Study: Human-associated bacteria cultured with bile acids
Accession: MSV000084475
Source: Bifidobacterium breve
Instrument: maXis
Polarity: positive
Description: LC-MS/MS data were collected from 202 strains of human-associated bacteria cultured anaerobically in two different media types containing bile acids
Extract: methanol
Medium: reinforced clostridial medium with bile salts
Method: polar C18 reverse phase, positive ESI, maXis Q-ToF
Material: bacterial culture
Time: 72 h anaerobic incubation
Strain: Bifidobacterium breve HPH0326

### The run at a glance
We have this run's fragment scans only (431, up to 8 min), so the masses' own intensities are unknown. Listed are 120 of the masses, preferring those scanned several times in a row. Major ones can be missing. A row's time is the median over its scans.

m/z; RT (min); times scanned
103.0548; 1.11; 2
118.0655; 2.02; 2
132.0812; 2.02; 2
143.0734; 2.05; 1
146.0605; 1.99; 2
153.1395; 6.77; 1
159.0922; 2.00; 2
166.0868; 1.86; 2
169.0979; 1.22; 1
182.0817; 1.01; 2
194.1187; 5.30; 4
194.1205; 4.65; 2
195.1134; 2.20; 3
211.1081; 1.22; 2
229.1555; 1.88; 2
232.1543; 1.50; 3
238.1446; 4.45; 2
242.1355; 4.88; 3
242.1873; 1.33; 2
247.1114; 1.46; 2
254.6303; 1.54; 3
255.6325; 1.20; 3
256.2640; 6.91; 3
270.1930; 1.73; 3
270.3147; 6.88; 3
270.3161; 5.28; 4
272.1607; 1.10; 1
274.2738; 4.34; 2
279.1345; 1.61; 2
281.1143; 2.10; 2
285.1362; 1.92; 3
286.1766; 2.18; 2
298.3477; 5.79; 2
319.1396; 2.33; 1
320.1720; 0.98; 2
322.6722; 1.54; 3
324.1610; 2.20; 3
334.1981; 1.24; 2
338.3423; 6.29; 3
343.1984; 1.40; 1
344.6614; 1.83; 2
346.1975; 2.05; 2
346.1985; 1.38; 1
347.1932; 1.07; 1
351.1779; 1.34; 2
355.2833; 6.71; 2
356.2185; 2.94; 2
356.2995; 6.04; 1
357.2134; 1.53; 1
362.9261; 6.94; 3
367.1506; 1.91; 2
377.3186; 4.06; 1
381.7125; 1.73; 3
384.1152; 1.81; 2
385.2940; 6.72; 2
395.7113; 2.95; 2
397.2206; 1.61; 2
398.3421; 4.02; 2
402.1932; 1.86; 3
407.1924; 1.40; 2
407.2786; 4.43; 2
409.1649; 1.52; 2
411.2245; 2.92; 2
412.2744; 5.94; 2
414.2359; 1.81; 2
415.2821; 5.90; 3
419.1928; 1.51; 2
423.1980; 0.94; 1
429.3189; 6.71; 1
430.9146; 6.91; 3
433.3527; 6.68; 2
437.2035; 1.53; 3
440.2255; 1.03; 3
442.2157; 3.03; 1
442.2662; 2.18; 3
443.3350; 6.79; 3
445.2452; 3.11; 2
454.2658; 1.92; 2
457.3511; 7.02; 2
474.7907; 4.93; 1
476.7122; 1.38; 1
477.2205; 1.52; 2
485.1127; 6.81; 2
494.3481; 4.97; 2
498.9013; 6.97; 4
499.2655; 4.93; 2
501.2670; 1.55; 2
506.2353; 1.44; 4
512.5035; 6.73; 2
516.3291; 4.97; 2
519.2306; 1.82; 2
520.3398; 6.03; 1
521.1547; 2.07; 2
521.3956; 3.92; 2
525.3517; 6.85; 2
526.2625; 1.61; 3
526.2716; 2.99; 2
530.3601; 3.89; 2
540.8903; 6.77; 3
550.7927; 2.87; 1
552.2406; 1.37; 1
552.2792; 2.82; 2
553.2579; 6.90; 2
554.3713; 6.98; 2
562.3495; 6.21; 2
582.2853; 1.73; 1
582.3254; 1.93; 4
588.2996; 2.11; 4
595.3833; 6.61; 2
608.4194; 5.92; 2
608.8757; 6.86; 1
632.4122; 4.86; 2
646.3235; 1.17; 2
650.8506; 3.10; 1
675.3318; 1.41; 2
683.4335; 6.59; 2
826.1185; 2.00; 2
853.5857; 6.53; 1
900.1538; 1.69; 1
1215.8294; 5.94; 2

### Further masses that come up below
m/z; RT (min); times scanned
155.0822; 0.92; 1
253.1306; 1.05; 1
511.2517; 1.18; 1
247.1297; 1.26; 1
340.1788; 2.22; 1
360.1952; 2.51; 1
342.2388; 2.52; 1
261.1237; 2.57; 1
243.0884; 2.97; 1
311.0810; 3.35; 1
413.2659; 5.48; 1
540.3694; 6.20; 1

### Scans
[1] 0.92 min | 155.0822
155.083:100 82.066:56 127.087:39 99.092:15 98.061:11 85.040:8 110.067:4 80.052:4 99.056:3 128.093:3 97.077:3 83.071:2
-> [M+H]+ of C7H10N2O2; probably Cyclo-prolylglycine, O=C1NCC(=O)N2CCCC12 or a near isomer. (p = 0.72).
Assigned peaks: 155.083 C7H11N2O2+ precursor | 127.087 C6H11N2O+ loss of CO | 99.092 C5H11N2+ loss of C2O2 | 99.056 C4H7N2O+ loss of C3H4O | 98.061 C5H8NO+ loss of C2H3NO | 97.077 C5H9N2+ loss of C2H2O2 | 85.040 C3H5N2O+ loss of C4H6O | 82.066 C5H8N+ loss of C2H3NO2
Ranked candidates for C7H10N2O2 [M+H]+: 39% Cyclo-prolylglycine, O=C1NCC(=O)N2CCCC12 | 8% 3-prop-2-enylpiperazine-2,5-dione, C=CCC1NC(=O)CNC1=O | 53% none of these

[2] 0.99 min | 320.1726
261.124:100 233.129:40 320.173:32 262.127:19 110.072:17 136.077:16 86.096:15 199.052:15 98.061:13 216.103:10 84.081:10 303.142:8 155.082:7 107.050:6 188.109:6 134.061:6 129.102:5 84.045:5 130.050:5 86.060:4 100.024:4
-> [M+H]+ of C15H21N5O3; a weak lead is N=C(N)NCCCC1NC(=O)C(Cc2ccc(O)cc2)NC1=O or something close to it. (p = 0.62).
Assigned peaks: 320.173 C15H22N5O3+ precursor | 261.124 C14H17N2O3+ loss of CH5N3 | 233.129 C13H17N2O2+ loss of C2H5N3O | 155.082 C7H11N2O2+ loss of C8H11N3O | 130.050 C5H8NO3+ loss of C10H14N4 | 129.102 C6H13N2O+ loss of C9H9N3O2 | 110.072 C5H8N3+ | 98.061 C5H8NO+ | 86.096 C5H12N+ | 86.060 C4H8NO+ | 84.081 C5H10N+ | 84.045 C4H6NO+

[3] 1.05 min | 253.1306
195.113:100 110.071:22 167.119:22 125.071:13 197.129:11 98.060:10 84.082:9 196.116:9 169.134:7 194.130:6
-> [M+H]+ of C11H16N4O3; a weak lead is Pro-His, O=C(O)C(Cc1cnc[nH]1)NC(=O)C1CCCN1 or something close to it. (p = 0.51).
Assigned peaks: 197.129 C10H17N2O2+ loss of CN2O | 195.113 C10H15N2O2+ loss of CH2N2O | 194.130 C10H16N3O+ loss of CHNO2 | 169.134 C9H17N2O+ loss of C2N2O2 | 167.119 C9H15N2O+ loss of C2H2N2O2 | 125.071 C6H9N2O+ loss of C5H8N2O2 | 110.071 C5H8N3+ loss of C6H9NO3 | 98.060 C5H8NO+ loss of C6H9N3O2 | 84.082 C5H10N+ loss of C6H7N3O3
Ranked candidates for C11H16N4O3 [M+H]+: 39% Pro-His, O=C(O)C(Cc1cnc[nH]1)NC(=O)C1CCCN1 | 6% Histidylproline, NC(Cc1c[nH]cn1)C(=O)N1CCCC1C(=O)O | 55% none of these

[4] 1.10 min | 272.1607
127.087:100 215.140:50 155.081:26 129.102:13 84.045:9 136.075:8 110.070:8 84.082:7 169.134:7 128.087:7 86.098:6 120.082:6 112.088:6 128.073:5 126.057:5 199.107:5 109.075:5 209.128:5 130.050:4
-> [M+H]+ of C12H21N3O4; a weak lead is Gly-Pro-Val, CC(C)C(NC(=O)C1CCCN1C(=O)CN)C(=O)O or something close to it. (p = 0.66).
Assigned peaks: 215.140 C10H19N2O3+ loss of C2H3NO | 209.128 C11H17N2O2+ loss of CH5NO2 | 199.107 C9H15N2O3+ loss of C3H7NO | 169.134 C9H17N2O+ loss of C3H5NO3 | 155.081 C7H11N2O2+ loss of C5H11NO2 | 136.075 C8H10NO+ loss of C4H12N2O3 | 130.050 C5H8NO3+ loss of C7H14N2O | 129.102 C6H13N2O+ loss of C6H9NO3 | 127.087 C6H11N2O+ loss of C6H11NO3 | 120.082 C8H10N+ loss of C4H12N2O4 | 109.075 C6H9N2+ loss of C6H13NO4 | 84.045 C4H6NO+ loss of C8H16N2O3

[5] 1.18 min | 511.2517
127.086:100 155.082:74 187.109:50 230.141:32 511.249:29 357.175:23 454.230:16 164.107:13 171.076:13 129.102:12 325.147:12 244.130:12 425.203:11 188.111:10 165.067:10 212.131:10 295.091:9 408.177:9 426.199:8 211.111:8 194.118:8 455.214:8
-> [M+H]+ of C22H34N6O8; a weak lead is CC(NC(=O)C1CCCN1C(=O)CNC(=O)C1CC(O)CN1C(=O)C1CCCN1C(=O)CN)C(=O)O or something close to it. (p = 0.67).
Assigned peaks: 511.249 C22H35N6O8+ precursor | 455.214 C20H31N4O8+ loss of C2H4N2 | 454.230 C20H32N5O7+ loss of C2H3NO | 426.199 C18H28N5O7+ loss of C4H7NO | 425.203 C19H29N4O7+ loss of C3H6N2O | 408.177 C19H26N3O7+ loss of C3H9N3O | 325.147 C9H21N6O7+ loss of C13H14O | 244.130 C10H18N3O4+ | 230.141 C12H16N5+ | 211.111 C15H15O+ | 194.118 C11H16NO2+ | 171.076 C7H11N2O3+ | 164.107 C10H14NO+ | 155.082 C7H11N2O2+ | 129.102 C6H13N2O+ | 127.086 C6H11N2O+

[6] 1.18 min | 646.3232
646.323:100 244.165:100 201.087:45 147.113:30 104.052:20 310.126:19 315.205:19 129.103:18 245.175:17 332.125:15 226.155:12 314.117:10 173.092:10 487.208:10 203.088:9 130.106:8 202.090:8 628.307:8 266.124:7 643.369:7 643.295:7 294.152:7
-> [M+H]+ of C27H47N7O9S; a weak lead is CSCCC(NC(=O)C(C)NC(=O)C(N)CCC(=O)O)C(=O)NC(C)C(=O)N1CCCC1C(=O)NC(CCCCN)C(=O)O or something close to it. (p = 0.68).
Assigned peaks: 646.323 C27H48N7O9S+ precursor | 244.165 C11H22N3O3+ | 226.155 C11H20N3O2+ | 173.092 C7H13N2O3+ | 147.113 C6H15N2O2+ | 104.052 C4H10NS+

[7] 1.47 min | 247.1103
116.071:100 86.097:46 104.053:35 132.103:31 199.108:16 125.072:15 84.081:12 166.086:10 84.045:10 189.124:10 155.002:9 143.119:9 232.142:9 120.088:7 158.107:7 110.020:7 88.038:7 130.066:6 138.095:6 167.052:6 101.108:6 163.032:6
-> [M+H]+ of C10H18N2O3S; a weak lead is Methionylproline, CSCCC(N)C(=O)N1CCCC1C(=O)O or something close to it. A better scan would help confirm this. (p = 0.63).
Assigned peaks: 199.108 C9H15N2O3+ loss of CH4S | 189.124 C8H17N2O3+ loss of C2H2S | 167.052 C9H11OS+ | 166.086 C9H12NO2+ | 163.032 C8H7N2S+ | 143.119 C7H15N2O+ loss of C3H4O2S | 130.066 C9H8N+ | 116.071 C5H10NO2+ loss of C5H9NOS | 104.053 C4H10NS+ loss of C6H9NO3 | 88.038 C3H6NO2+ loss of C7H13NOS | 86.097 C5H12N+ loss of C5H7NO3S | 84.081 C5H10N+ loss of C5H9NO3S | 84.045 C4H6NO+ loss of C6H13NO2S

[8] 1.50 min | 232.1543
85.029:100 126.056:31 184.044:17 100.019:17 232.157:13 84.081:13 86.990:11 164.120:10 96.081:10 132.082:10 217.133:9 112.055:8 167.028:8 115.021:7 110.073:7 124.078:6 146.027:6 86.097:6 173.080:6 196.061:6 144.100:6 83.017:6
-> CAR 4:0, C11H21NO4, [M+H]+; acylcarnitine by its class-specific fragments.
Assigned peaks: 232.157 C11H22NO4+ precursor | 173.080 C8H13O4+ loss of C3H9N | 126.056 C6H8NO2+ | 96.081 C6H10N+ loss of C5H12O4 | 86.097 C5H12N+ loss of C6H10O4 | 85.029 C4H5O2+ loss of C7H17NO2 | 84.081 C5H10N+ loss of C6H12O4

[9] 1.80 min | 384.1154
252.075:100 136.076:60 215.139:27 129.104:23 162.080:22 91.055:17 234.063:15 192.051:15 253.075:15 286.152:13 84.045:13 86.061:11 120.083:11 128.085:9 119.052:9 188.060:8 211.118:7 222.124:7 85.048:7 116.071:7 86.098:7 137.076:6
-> [M+H]+ of C14H17N5O8, probably S-N6-succinyladenosine, O=C(O)CC(Nc1ncnc2c1ncn2C1OC(CO)C(O)C1O)C(=O)O. (p = 0.77).
Assigned peaks: 252.075 C11H12N2O5+• | 234.063 C9H8N5O3+ loss of C5H10O5 | 222.124 C11H16N3O2+ loss of C3H2N2O6 | 211.118 C9H15N4O2+ loss of C5H3NO6 | 192.051 C7H6N5O2+ loss of C7H12O6 | 136.076 C8H10NO+ | 116.071 C5H10NO2+ | 91.055 C7H7+ | 84.045 C4H6NO+
Ranked candidates for C14H17N5O8 [M+H]+: 77% S-N6-succinyladenosine, O=C(O)CC(Nc1ncnc2c1ncn2C1OC(CO)C(O)C1O)C(=O)O | 23% none of these

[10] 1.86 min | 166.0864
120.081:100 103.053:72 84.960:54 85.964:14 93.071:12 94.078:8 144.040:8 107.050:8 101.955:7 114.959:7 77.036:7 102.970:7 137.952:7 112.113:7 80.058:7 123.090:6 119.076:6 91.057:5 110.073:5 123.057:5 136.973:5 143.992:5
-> [M+H]+ of C9H11NO2, probably Phenylalanine, NC(Cc1ccccc1)C(=O)O. (p = 0.85).
Assigned peaks: 120.081 C8H10N+ phenylalanine immonium | 107.050 C7H7O+ loss of C2H5NO | 103.053 C8H7+ loss of CH5NO2 | 93.071 C7H9+ loss of C2H3NO2
Ranked candidates for C9H11NO2 [M+H]+: 85% Phenylalanine, NC(Cc1ccccc1)C(=O)O | 15% none of these

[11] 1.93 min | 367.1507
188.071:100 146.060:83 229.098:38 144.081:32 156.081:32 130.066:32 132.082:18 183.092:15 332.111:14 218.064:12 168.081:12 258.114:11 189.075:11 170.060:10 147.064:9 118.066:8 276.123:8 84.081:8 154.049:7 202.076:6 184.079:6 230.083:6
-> Tentative: 1-beta-D-Glucopyranosyl-L-tryptophan (C17H22N2O7, [M+H]+), O1C(CO)C(O)C(O)C(O)C1n1cc(CC(N)C(=O)O)c2ccccc21, or a close isomer.
Assigned peaks: 332.111 C17H18NO6+ loss of H2O + NH3 | 276.123 C15H18NO4+ loss of C2H5NO3 | 258.114 C15H16NO3+ loss of C2H7NO4 | 229.098 C13H13N2O2+ loss of C4H10O5 | 188.071 C11H10NO2+ loss of C6H13NO5 | 183.092 C12H11N2+ loss of C5H12O7 | 170.060 C11H8NO+ loss of C6H15NO6 | 168.081 C12H10N+ loss of C5H13NO7 | 156.081 C11H10N+ | 154.049 C7H8NO3+ | 146.060 C9H8NO+ | 144.081 C10H10N+ | 132.082 C9H10N+ | 118.066 C8H8N+

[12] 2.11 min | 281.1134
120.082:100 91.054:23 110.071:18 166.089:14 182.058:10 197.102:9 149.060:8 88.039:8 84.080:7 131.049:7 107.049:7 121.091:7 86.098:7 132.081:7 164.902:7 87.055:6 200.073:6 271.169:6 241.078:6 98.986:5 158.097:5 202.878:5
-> [M+H]+ of C13H16N2O5; a weak lead is Asp-Phe, NC(CC(=O)O)C(=O)NC(Cc1ccccc1)C(=O)O or something close to it. (p = 0.56). Class: Carboxylic acids and derivatives.
Assigned peaks: 158.097 C11H12N+ loss of C2H5NO5 | 149.060 C9H9O2+ loss of C4H8N2O3 | 132.081 C9H10N+ loss of C4H7NO5 | 131.049 C9H7O+ loss of C4H10N2O4 | 120.082 C8H10N+ loss of C5H7NO5 | 107.049 C7H7O+ loss of C6H10N2O4 | 91.054 C7H7+ loss of C6H10N2O5 | 88.039 C3H6NO2+ loss of C10H11NO3 | 87.055 C3H7N2O+ loss of C10H10O4 | 84.080 C5H10N+ loss of C8H7NO5

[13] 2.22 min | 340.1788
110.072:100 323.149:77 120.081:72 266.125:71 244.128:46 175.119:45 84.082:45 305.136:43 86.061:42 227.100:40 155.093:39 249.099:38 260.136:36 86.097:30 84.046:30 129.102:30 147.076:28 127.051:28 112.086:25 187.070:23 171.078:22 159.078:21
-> [M+H]+ of C18H21N5O2; a weak lead is Alogliptin, Cn1c(=O)cc(N2CCCC(N)C2)n(Cc2ccccc2C#N)c1=O or something close to it. A better scan would help confirm this. (p = 0.63).
Assigned peaks: 323.149 C18H19N4O2+ loss of NH3 | 175.119 C6H15N4O2+ loss of C12H7N | 155.093 C6H11N4O+ loss of C12H11NO | 129.102 C6H13N2O+ | 120.081 C8H10N+ | 110.072 C5H8N3+ | 86.097 C5H12N+ | 86.061 C4H8NO+ | 84.082 C5H10N+
Ranked candidates for C18H21N5O2 [M+H]+: 35% Alogliptin, Cn1c(=O)cc(N2CCCC(N)C2)n(Cc2ccccc2C#N)c1=O | 65% none of these

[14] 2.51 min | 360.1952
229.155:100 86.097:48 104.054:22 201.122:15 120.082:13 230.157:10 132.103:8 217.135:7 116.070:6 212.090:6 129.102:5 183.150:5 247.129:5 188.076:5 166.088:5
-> [M+H]+ of C16H29N3O4S; a weak lead is Met-Pro-Ile, CCC(C)C(NC(=O)C1CCCN1C(=O)C(N)CCSC)C(=O)O or something close to it. (p = 0.50).
Assigned peaks: 229.155 C11H21N2O3+ loss of C5H9NOS | 183.150 C10H19N2O+ loss of C6H11NO3S | 132.103 C6H14NO2+ | 129.102 C6H13N2O+ | 116.070 C5H10NO2+ | 104.054 C4H10NS+ | 86.097 C5H12N+
Ranked candidates for C16H29N3O4S [M+H]+: 11% Met-Pro-Ile, CCC(C)C(NC(=O)C1CCCN1C(=O)C(N)CCSC)C(=O)O | 5% Met-Pro-Leu, CSCCC(N)C(=O)N1CCCC1C(=O)NC(CC(C)C)C(=O)O | 84% none of these

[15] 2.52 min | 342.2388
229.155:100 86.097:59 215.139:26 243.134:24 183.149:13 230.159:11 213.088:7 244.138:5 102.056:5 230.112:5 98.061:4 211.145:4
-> [M+H]+ of C17H31N3O4: diprotin A, CCC(C)C(N)C(=O)N1CCCC1C(=O)NC(C(=O)O)C(C)CC, or an isomer much like it. (p = 0.90).
Assigned peaks: 243.134 C11H19N2O4+ loss of C6H13N | 229.155 C11H21N2O3+ loss of C6H11NO | 215.139 C10H19N2O3+ loss of C7H13NO | 213.088 C9H13N2O4+ loss of C8H19N | 211.145 C11H19N2O2+ loss of C6H13NO2 | 183.149 C10H19N2O+ loss of C7H13NO3 | 102.056 C4H8NO2+ | 98.061 C5H8NO+ | 86.097 C5H12N+

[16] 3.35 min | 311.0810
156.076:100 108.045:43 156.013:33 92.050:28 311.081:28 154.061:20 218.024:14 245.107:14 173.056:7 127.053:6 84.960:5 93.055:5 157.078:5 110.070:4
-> [M+H]+ of C12H14N4O4S, probably Sulfadimethoxine, COc1cc(NS(=O)(=O)c2ccc(N)cc2)nc(OC)n1. (p = 0.76).
Assigned peaks: 311.081 C12H15N4O4S+ precursor | 218.024 C9H6N4OS+• | 173.056 C6H9N2O4+ loss of C6H6N2S | 156.076 C6H10N3O2+ loss of C6H5NO2S | 154.061 C6H8N3O2+ loss of C6H7NO2S | 127.053 C10H7+ loss of C2H8N4O4S | 108.045 C6H6NO+ | 92.050 C6H6N+
Ranked candidates for C12H14N4O4S [M+H]+: 76% Sulfadimethoxine, COc1cc(NS(=O)(=O)c2ccc(N)cc2)nc(OC)n1 | 9% sulphamoprine, COc1cc(OC)nc(NS(=O)(=O)c2ccc(N)cc2)n1 | 5% Sulfadoxine, COc1ncnc(NS(=O)(=O)c2ccc(N)cc2)c1OC | 10% none of these

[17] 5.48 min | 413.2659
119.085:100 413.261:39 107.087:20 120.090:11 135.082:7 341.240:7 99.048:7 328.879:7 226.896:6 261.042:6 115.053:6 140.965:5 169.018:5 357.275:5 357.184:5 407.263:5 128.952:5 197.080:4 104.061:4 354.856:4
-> [M+Na]+ of C24H38O4; a weak lead is 7alpha-hydroxy-3-oxo-5beta-cholan-24-oate, CC(CCC(=O)O)C1CCC2C3C(O)CC4CC(=O)CCC4(C)C3CCC12C or something close to it. A better scan would help confirm this. (p = 0.53).
Assigned peaks: 357.275 C22H38NaO2+ loss of C2O2 | 197.080 C10H13O4+ | 119.085 C9H11+ | 115.053 C9H7+
Ranked candidates for C24H38O4 [M+Na]+: 19% 7alpha-hydroxy-3-oxo-5beta-cholan-24-oate, CC(CCC(=O)O)C1CCC2C3C(O)CC4CC(=O)CCC4(C)C3CCC12C | 12% CC(CCC(=O)O)C1CCC2C3CC(=O)C4CC(O)CCC4(C)C3CCC12C | 10% Apocholic acid, CC(CCC(=O)O)C1CCC2=C3CCC4CC(O)CCC4(C)C3CC(O)C21C | 5% 3beta-Hydroxy-11-oxo-5beta-cholan-24-oic Acid, CC(CCC(=O)O)C1CCC2C3CCC4CC(O)CCC4(C)C3C(=O)CC12C | 54% none of these

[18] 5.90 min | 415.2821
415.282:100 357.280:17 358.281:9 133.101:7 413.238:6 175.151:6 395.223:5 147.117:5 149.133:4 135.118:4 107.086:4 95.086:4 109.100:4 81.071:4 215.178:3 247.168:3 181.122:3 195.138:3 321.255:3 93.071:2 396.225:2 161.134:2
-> [M+Na]+ of C24H40O4: ChenoDeoxyCholic acid, CC(CCC(=O)O)C1CCC2C3C(O)CC4CC(O)CCC4(C)C3CCC12C, or an isomer much like it. (p = 0.93).
Assigned peaks: 415.282 C24H40NaO4+ precursor | 357.280 C24H37O2+ | 215.178 C16H23+ | 195.138 C12H19O2+ | 181.122 C11H17O2+ | 149.133 C11H17+ | 147.117 C11H15+ | 135.118 C10H15+ | 133.101 C10H13+ | 109.100 C8H13+ | 107.086 C8H11+ | 95.086 C7H11+ | 93.071 C7H9+ | 81.071 C6H9+

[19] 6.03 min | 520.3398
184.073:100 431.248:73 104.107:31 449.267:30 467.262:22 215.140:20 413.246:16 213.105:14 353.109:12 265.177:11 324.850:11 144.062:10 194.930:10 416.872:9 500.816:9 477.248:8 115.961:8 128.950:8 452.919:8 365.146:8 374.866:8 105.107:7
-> LPC 18:2, C26H50NO7P, [M+H]+; lysophosphatidylcholine by its class-specific fragments.
Assigned peaks: 449.267 C22H42O7P+ loss of C4H9N | 184.073 C5H15NO4P+ | 104.107 C5H14NO+

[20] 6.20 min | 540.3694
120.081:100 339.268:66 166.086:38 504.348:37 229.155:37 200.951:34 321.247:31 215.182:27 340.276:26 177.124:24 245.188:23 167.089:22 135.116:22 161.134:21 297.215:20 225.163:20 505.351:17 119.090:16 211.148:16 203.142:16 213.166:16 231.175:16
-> [M+H]+ of C33H49NO5; a weak lead is Phenylalanine conjugated chenodeoxycholic acid, CC(CCC(=O)NC(Cc1ccccc1)C(=O)O)C1CCC2C3C(O)CC4CC(O)CCC4(C)C3CCC12C or something close to it. (p = 0.58). Class: Steroids and steroid derivatives.
Assigned peaks: 504.348 C33H46NO3+ loss of 2 H2O | 340.276 C24H36O+• | 339.268 C24H35O+ | 231.175 C16H23O+ | 225.163 C17H21+ | 211.148 C16H19+ | 203.142 C14H19O+ | 166.086 C9H12NO2+ | 135.116 C10H15+ | 120.081 C8H10N+
Ranked candidates for C33H49NO5 [M+H]+: 14% Phenylalanine conjugated chenodeoxycholic acid, CC(CCC(=O)NC(Cc1ccccc1)C(=O)O)C1CCC2C3C(O)CC4CC(O)CCC4(C)C3CCC12C | 11% Phe-DCA, CC(CCC(=O)NC(Cc1ccccc1)C(=O)O)C1CCC2C3CCC4CC(O)CCC4(C)C3CC(O)C12C | 75% none of these

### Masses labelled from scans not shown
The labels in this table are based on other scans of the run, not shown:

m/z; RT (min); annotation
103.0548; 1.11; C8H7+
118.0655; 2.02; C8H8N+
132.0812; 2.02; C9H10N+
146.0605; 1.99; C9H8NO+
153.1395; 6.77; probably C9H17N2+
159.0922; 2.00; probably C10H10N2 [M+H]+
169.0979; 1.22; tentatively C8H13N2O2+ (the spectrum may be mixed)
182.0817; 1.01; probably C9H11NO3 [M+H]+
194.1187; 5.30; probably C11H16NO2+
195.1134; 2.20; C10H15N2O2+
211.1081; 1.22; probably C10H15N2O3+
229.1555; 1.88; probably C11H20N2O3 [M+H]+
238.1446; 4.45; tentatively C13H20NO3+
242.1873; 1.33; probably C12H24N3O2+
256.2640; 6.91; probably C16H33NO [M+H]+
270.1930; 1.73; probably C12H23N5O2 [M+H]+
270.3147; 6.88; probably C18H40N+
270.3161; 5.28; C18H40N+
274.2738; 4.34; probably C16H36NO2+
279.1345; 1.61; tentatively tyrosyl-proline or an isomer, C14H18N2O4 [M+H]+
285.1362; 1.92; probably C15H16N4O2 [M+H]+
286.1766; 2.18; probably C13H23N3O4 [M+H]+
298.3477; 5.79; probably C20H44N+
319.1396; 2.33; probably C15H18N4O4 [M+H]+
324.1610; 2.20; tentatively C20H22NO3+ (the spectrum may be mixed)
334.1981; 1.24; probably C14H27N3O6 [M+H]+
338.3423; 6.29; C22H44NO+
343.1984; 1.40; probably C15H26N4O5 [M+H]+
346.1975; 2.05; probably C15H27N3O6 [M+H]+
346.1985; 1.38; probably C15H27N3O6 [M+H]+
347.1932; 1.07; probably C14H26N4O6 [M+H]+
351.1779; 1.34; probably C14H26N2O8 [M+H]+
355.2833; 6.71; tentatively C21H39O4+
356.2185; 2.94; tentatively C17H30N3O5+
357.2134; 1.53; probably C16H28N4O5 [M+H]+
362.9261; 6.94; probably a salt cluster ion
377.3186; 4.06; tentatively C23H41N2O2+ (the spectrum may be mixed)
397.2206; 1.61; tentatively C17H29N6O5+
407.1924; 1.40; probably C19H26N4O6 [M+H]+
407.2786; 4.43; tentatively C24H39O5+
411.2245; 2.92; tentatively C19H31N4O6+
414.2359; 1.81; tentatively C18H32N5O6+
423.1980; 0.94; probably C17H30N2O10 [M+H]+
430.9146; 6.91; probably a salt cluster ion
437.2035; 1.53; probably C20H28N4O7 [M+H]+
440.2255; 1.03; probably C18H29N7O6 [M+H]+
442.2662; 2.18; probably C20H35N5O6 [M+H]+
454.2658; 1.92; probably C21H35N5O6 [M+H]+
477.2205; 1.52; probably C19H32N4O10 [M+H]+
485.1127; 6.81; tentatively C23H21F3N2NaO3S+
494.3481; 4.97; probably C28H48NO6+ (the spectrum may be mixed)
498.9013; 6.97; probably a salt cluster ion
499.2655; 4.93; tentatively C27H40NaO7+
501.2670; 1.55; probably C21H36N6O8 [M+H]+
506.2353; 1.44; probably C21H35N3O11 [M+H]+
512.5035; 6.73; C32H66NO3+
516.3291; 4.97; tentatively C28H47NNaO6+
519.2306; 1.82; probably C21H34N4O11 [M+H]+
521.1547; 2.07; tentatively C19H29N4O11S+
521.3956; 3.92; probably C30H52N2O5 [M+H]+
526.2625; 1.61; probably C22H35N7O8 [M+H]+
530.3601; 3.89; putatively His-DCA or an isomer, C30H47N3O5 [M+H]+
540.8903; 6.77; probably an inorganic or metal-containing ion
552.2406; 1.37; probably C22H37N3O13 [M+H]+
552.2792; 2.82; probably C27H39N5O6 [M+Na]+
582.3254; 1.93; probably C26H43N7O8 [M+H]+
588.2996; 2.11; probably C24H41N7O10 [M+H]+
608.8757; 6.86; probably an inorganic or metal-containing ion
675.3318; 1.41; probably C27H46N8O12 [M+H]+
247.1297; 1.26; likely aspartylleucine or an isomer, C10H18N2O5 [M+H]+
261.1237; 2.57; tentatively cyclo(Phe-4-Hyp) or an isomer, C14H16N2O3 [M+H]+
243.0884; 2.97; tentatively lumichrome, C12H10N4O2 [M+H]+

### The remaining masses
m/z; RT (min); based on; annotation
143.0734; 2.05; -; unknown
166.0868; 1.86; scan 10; likely Phenylalanine, C9H11NO2 [M+H]+
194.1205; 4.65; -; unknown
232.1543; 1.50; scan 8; CAR 4:0, C11H21NO4 [M+H]+
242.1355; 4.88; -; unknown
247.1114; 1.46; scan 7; tentatively Methionylproline or an isomer, C10H18N2O3S [M+H]+
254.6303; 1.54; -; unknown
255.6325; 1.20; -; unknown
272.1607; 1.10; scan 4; tentatively Gly-Pro-Val or an isomer, C12H21N3O4 [M+H]+
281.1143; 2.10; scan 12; tentatively Asp-Phe or an isomer, C13H16N2O5 [M+H]+
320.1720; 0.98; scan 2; tentatively N=C(N)NCCCC1NC(=O)C(Cc2ccc(O)cc2)NC1=O or an isomer, C15H21N5O3 [M+H]+
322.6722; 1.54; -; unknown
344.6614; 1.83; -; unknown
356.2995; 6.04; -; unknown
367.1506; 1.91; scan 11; tentatively 1-beta-D-Glucopyranosyl-L-tryptophan or an isomer, C17H22N2O7 [M+H]+
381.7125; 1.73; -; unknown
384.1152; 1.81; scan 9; likely S-N6-succinyladenosine, C14H17N5O8 [M+H]+
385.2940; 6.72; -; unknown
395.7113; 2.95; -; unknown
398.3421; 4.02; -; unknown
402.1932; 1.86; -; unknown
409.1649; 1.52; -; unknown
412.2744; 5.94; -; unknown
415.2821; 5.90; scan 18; ChenoDeoxyCholic acid or an isomer, C24H40O4 [M+Na]+
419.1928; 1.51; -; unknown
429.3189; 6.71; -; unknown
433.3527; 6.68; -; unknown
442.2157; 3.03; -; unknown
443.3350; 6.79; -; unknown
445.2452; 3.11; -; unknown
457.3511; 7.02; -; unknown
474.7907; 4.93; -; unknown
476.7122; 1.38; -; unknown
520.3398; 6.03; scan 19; LPC 18:2, C26H50NO7P [M+H]+
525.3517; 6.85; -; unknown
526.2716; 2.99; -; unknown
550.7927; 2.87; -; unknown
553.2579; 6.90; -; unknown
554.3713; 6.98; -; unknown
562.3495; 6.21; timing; probably [M+Na]+ of the molecule that gives 540.3694 (C33H49NO5)
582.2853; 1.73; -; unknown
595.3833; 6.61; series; likely an ethoxylated polymer, one of a series with steps of C2H4O
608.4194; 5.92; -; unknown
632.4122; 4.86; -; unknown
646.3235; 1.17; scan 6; tentatively CSCCC(NC(=O)C(C)NC(=O)C(N)CCC(=O)O)C(=O)NC(C)C(=O)N1CCCC1C(=O)NC(CCCCN)C(=O)O or an isomer, C27H47N7O9S [M+H]+
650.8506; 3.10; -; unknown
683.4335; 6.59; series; likely an ethoxylated polymer, one of a series with steps of C2H4O
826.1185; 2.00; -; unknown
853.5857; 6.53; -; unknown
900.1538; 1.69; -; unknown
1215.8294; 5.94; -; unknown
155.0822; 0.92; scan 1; likely Cyclo-prolylglycine or an isomer, C7H10N2O2 [M+H]+
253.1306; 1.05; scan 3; tentatively Pro-His or an isomer, C11H16N4O3 [M+H]+
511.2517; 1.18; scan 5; tentatively CC(NC(=O)C1CCCN1C(=O)CNC(=O)C1CC(O)CN1C(=O)C1CCCN1C(=O)CN)C(=O)O or an isomer, C22H34N6O8 [M+H]+
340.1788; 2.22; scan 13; tentatively Alogliptin or an isomer, C18H21N5O2 [M+H]+
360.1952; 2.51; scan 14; tentatively Met-Pro-Ile or an isomer, C16H29N3O4S [M+H]+
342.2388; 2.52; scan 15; diprotin A or an isomer, C17H31N3O4 [M+H]+
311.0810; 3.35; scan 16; likely Sulfadimethoxine, C12H14N4O4S [M+H]+, often an added standard
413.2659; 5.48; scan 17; tentatively 7alpha-hydroxy-3-oxo-5beta-cholan-24-oate or an isomer, C24H38O4 [M+Na]+
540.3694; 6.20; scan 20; tentatively Phenylalanine conjugated chenodeoxycholic acid or an isomer, C33H49NO5 [M+H]+

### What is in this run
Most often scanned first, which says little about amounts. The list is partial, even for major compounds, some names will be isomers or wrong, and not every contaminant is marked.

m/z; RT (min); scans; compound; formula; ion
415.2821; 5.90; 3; ChenoDeoxyCholic acid or an isomer; C24H40O4; [M+Na]+
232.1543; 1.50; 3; CAR 4:0; C11H21NO4; [M+H]+
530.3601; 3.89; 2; putatively His-DCA or an isomer; C30H47N3O5; [M+H]+
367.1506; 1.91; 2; tentatively 1-beta-D-Glucopyranosyl-L-tryptophan or an isomer; C17H22N2O7; [M+H]+
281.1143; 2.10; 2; tentatively Asp-Phe or an isomer; C13H16N2O5; [M+H]+
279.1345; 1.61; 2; tentatively tyrosyl-proline or an isomer; C14H18N2O4; [M+H]+
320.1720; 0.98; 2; tentatively N=C(N)NCCCC1NC(=O)C(Cc2ccc(O)cc2)NC1=O or an isomer; C15H21N5O3; [M+H]+
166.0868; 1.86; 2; likely Phenylalanine; C9H11NO2; [M+H]+
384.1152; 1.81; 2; likely S-N6-succinyladenosine; C14H17N5O8; [M+H]+
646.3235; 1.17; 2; tentatively CSCCC(NC(=O)C(C)NC(=O)C(N)CCC(=O)O)C(=O)NC(C)C(=O)N1CCCC1C(=O)NC(CCCCN)C(=O)O or an isomer; C27H47N7O9S; [M+H]+
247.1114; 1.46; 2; tentatively Methionylproline or an isomer; C10H18N2O3S; [M+H]+
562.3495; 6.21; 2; tentatively Phenylalanine conjugated chenodeoxycholic acid or an isomer; C33H49NO5; probably [M+Na]+
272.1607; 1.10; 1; tentatively Gly-Pro-Val or an isomer; C12H21N3O4; [M+H]+
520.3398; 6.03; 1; LPC 18:2; C26H50NO7P; [M+H]+
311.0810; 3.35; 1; likely Sulfadimethoxine, often an added standard; C12H14N4O4S; [M+H]+
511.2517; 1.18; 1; tentatively CC(NC(=O)C1CCCN1C(=O)CNC(=O)C1CC(O)CN1C(=O)C1CCCN1C(=O)CN)C(=O)O or an isomer; C22H34N6O8; [M+H]+
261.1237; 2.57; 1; tentatively cyclo(Phe-4-Hyp) or an isomer; C14H16N2O3; [M+H]+
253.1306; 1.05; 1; tentatively Pro-His or an isomer; C11H16N4O3; [M+H]+
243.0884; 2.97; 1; tentatively lumichrome; C12H10N4O2; [M+H]+
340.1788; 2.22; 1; tentatively Alogliptin or an isomer; C18H21N5O2; [M+H]+
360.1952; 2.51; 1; tentatively Met-Pro-Ile or an isomer; C16H29N3O4S; [M+H]+
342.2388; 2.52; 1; diprotin A or an isomer; C17H31N3O4; [M+H]+
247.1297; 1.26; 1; likely aspartylleucine or an isomer; C10H18N2O5; [M+H]+
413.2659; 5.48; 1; tentatively 7alpha-hydroxy-3-oxo-5beta-cholan-24-oate or an isomer; C24H38O4; [M+Na]+
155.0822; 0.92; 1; likely Cyclo-prolylglycine or an isomer; C7H10N2O2; [M+H]+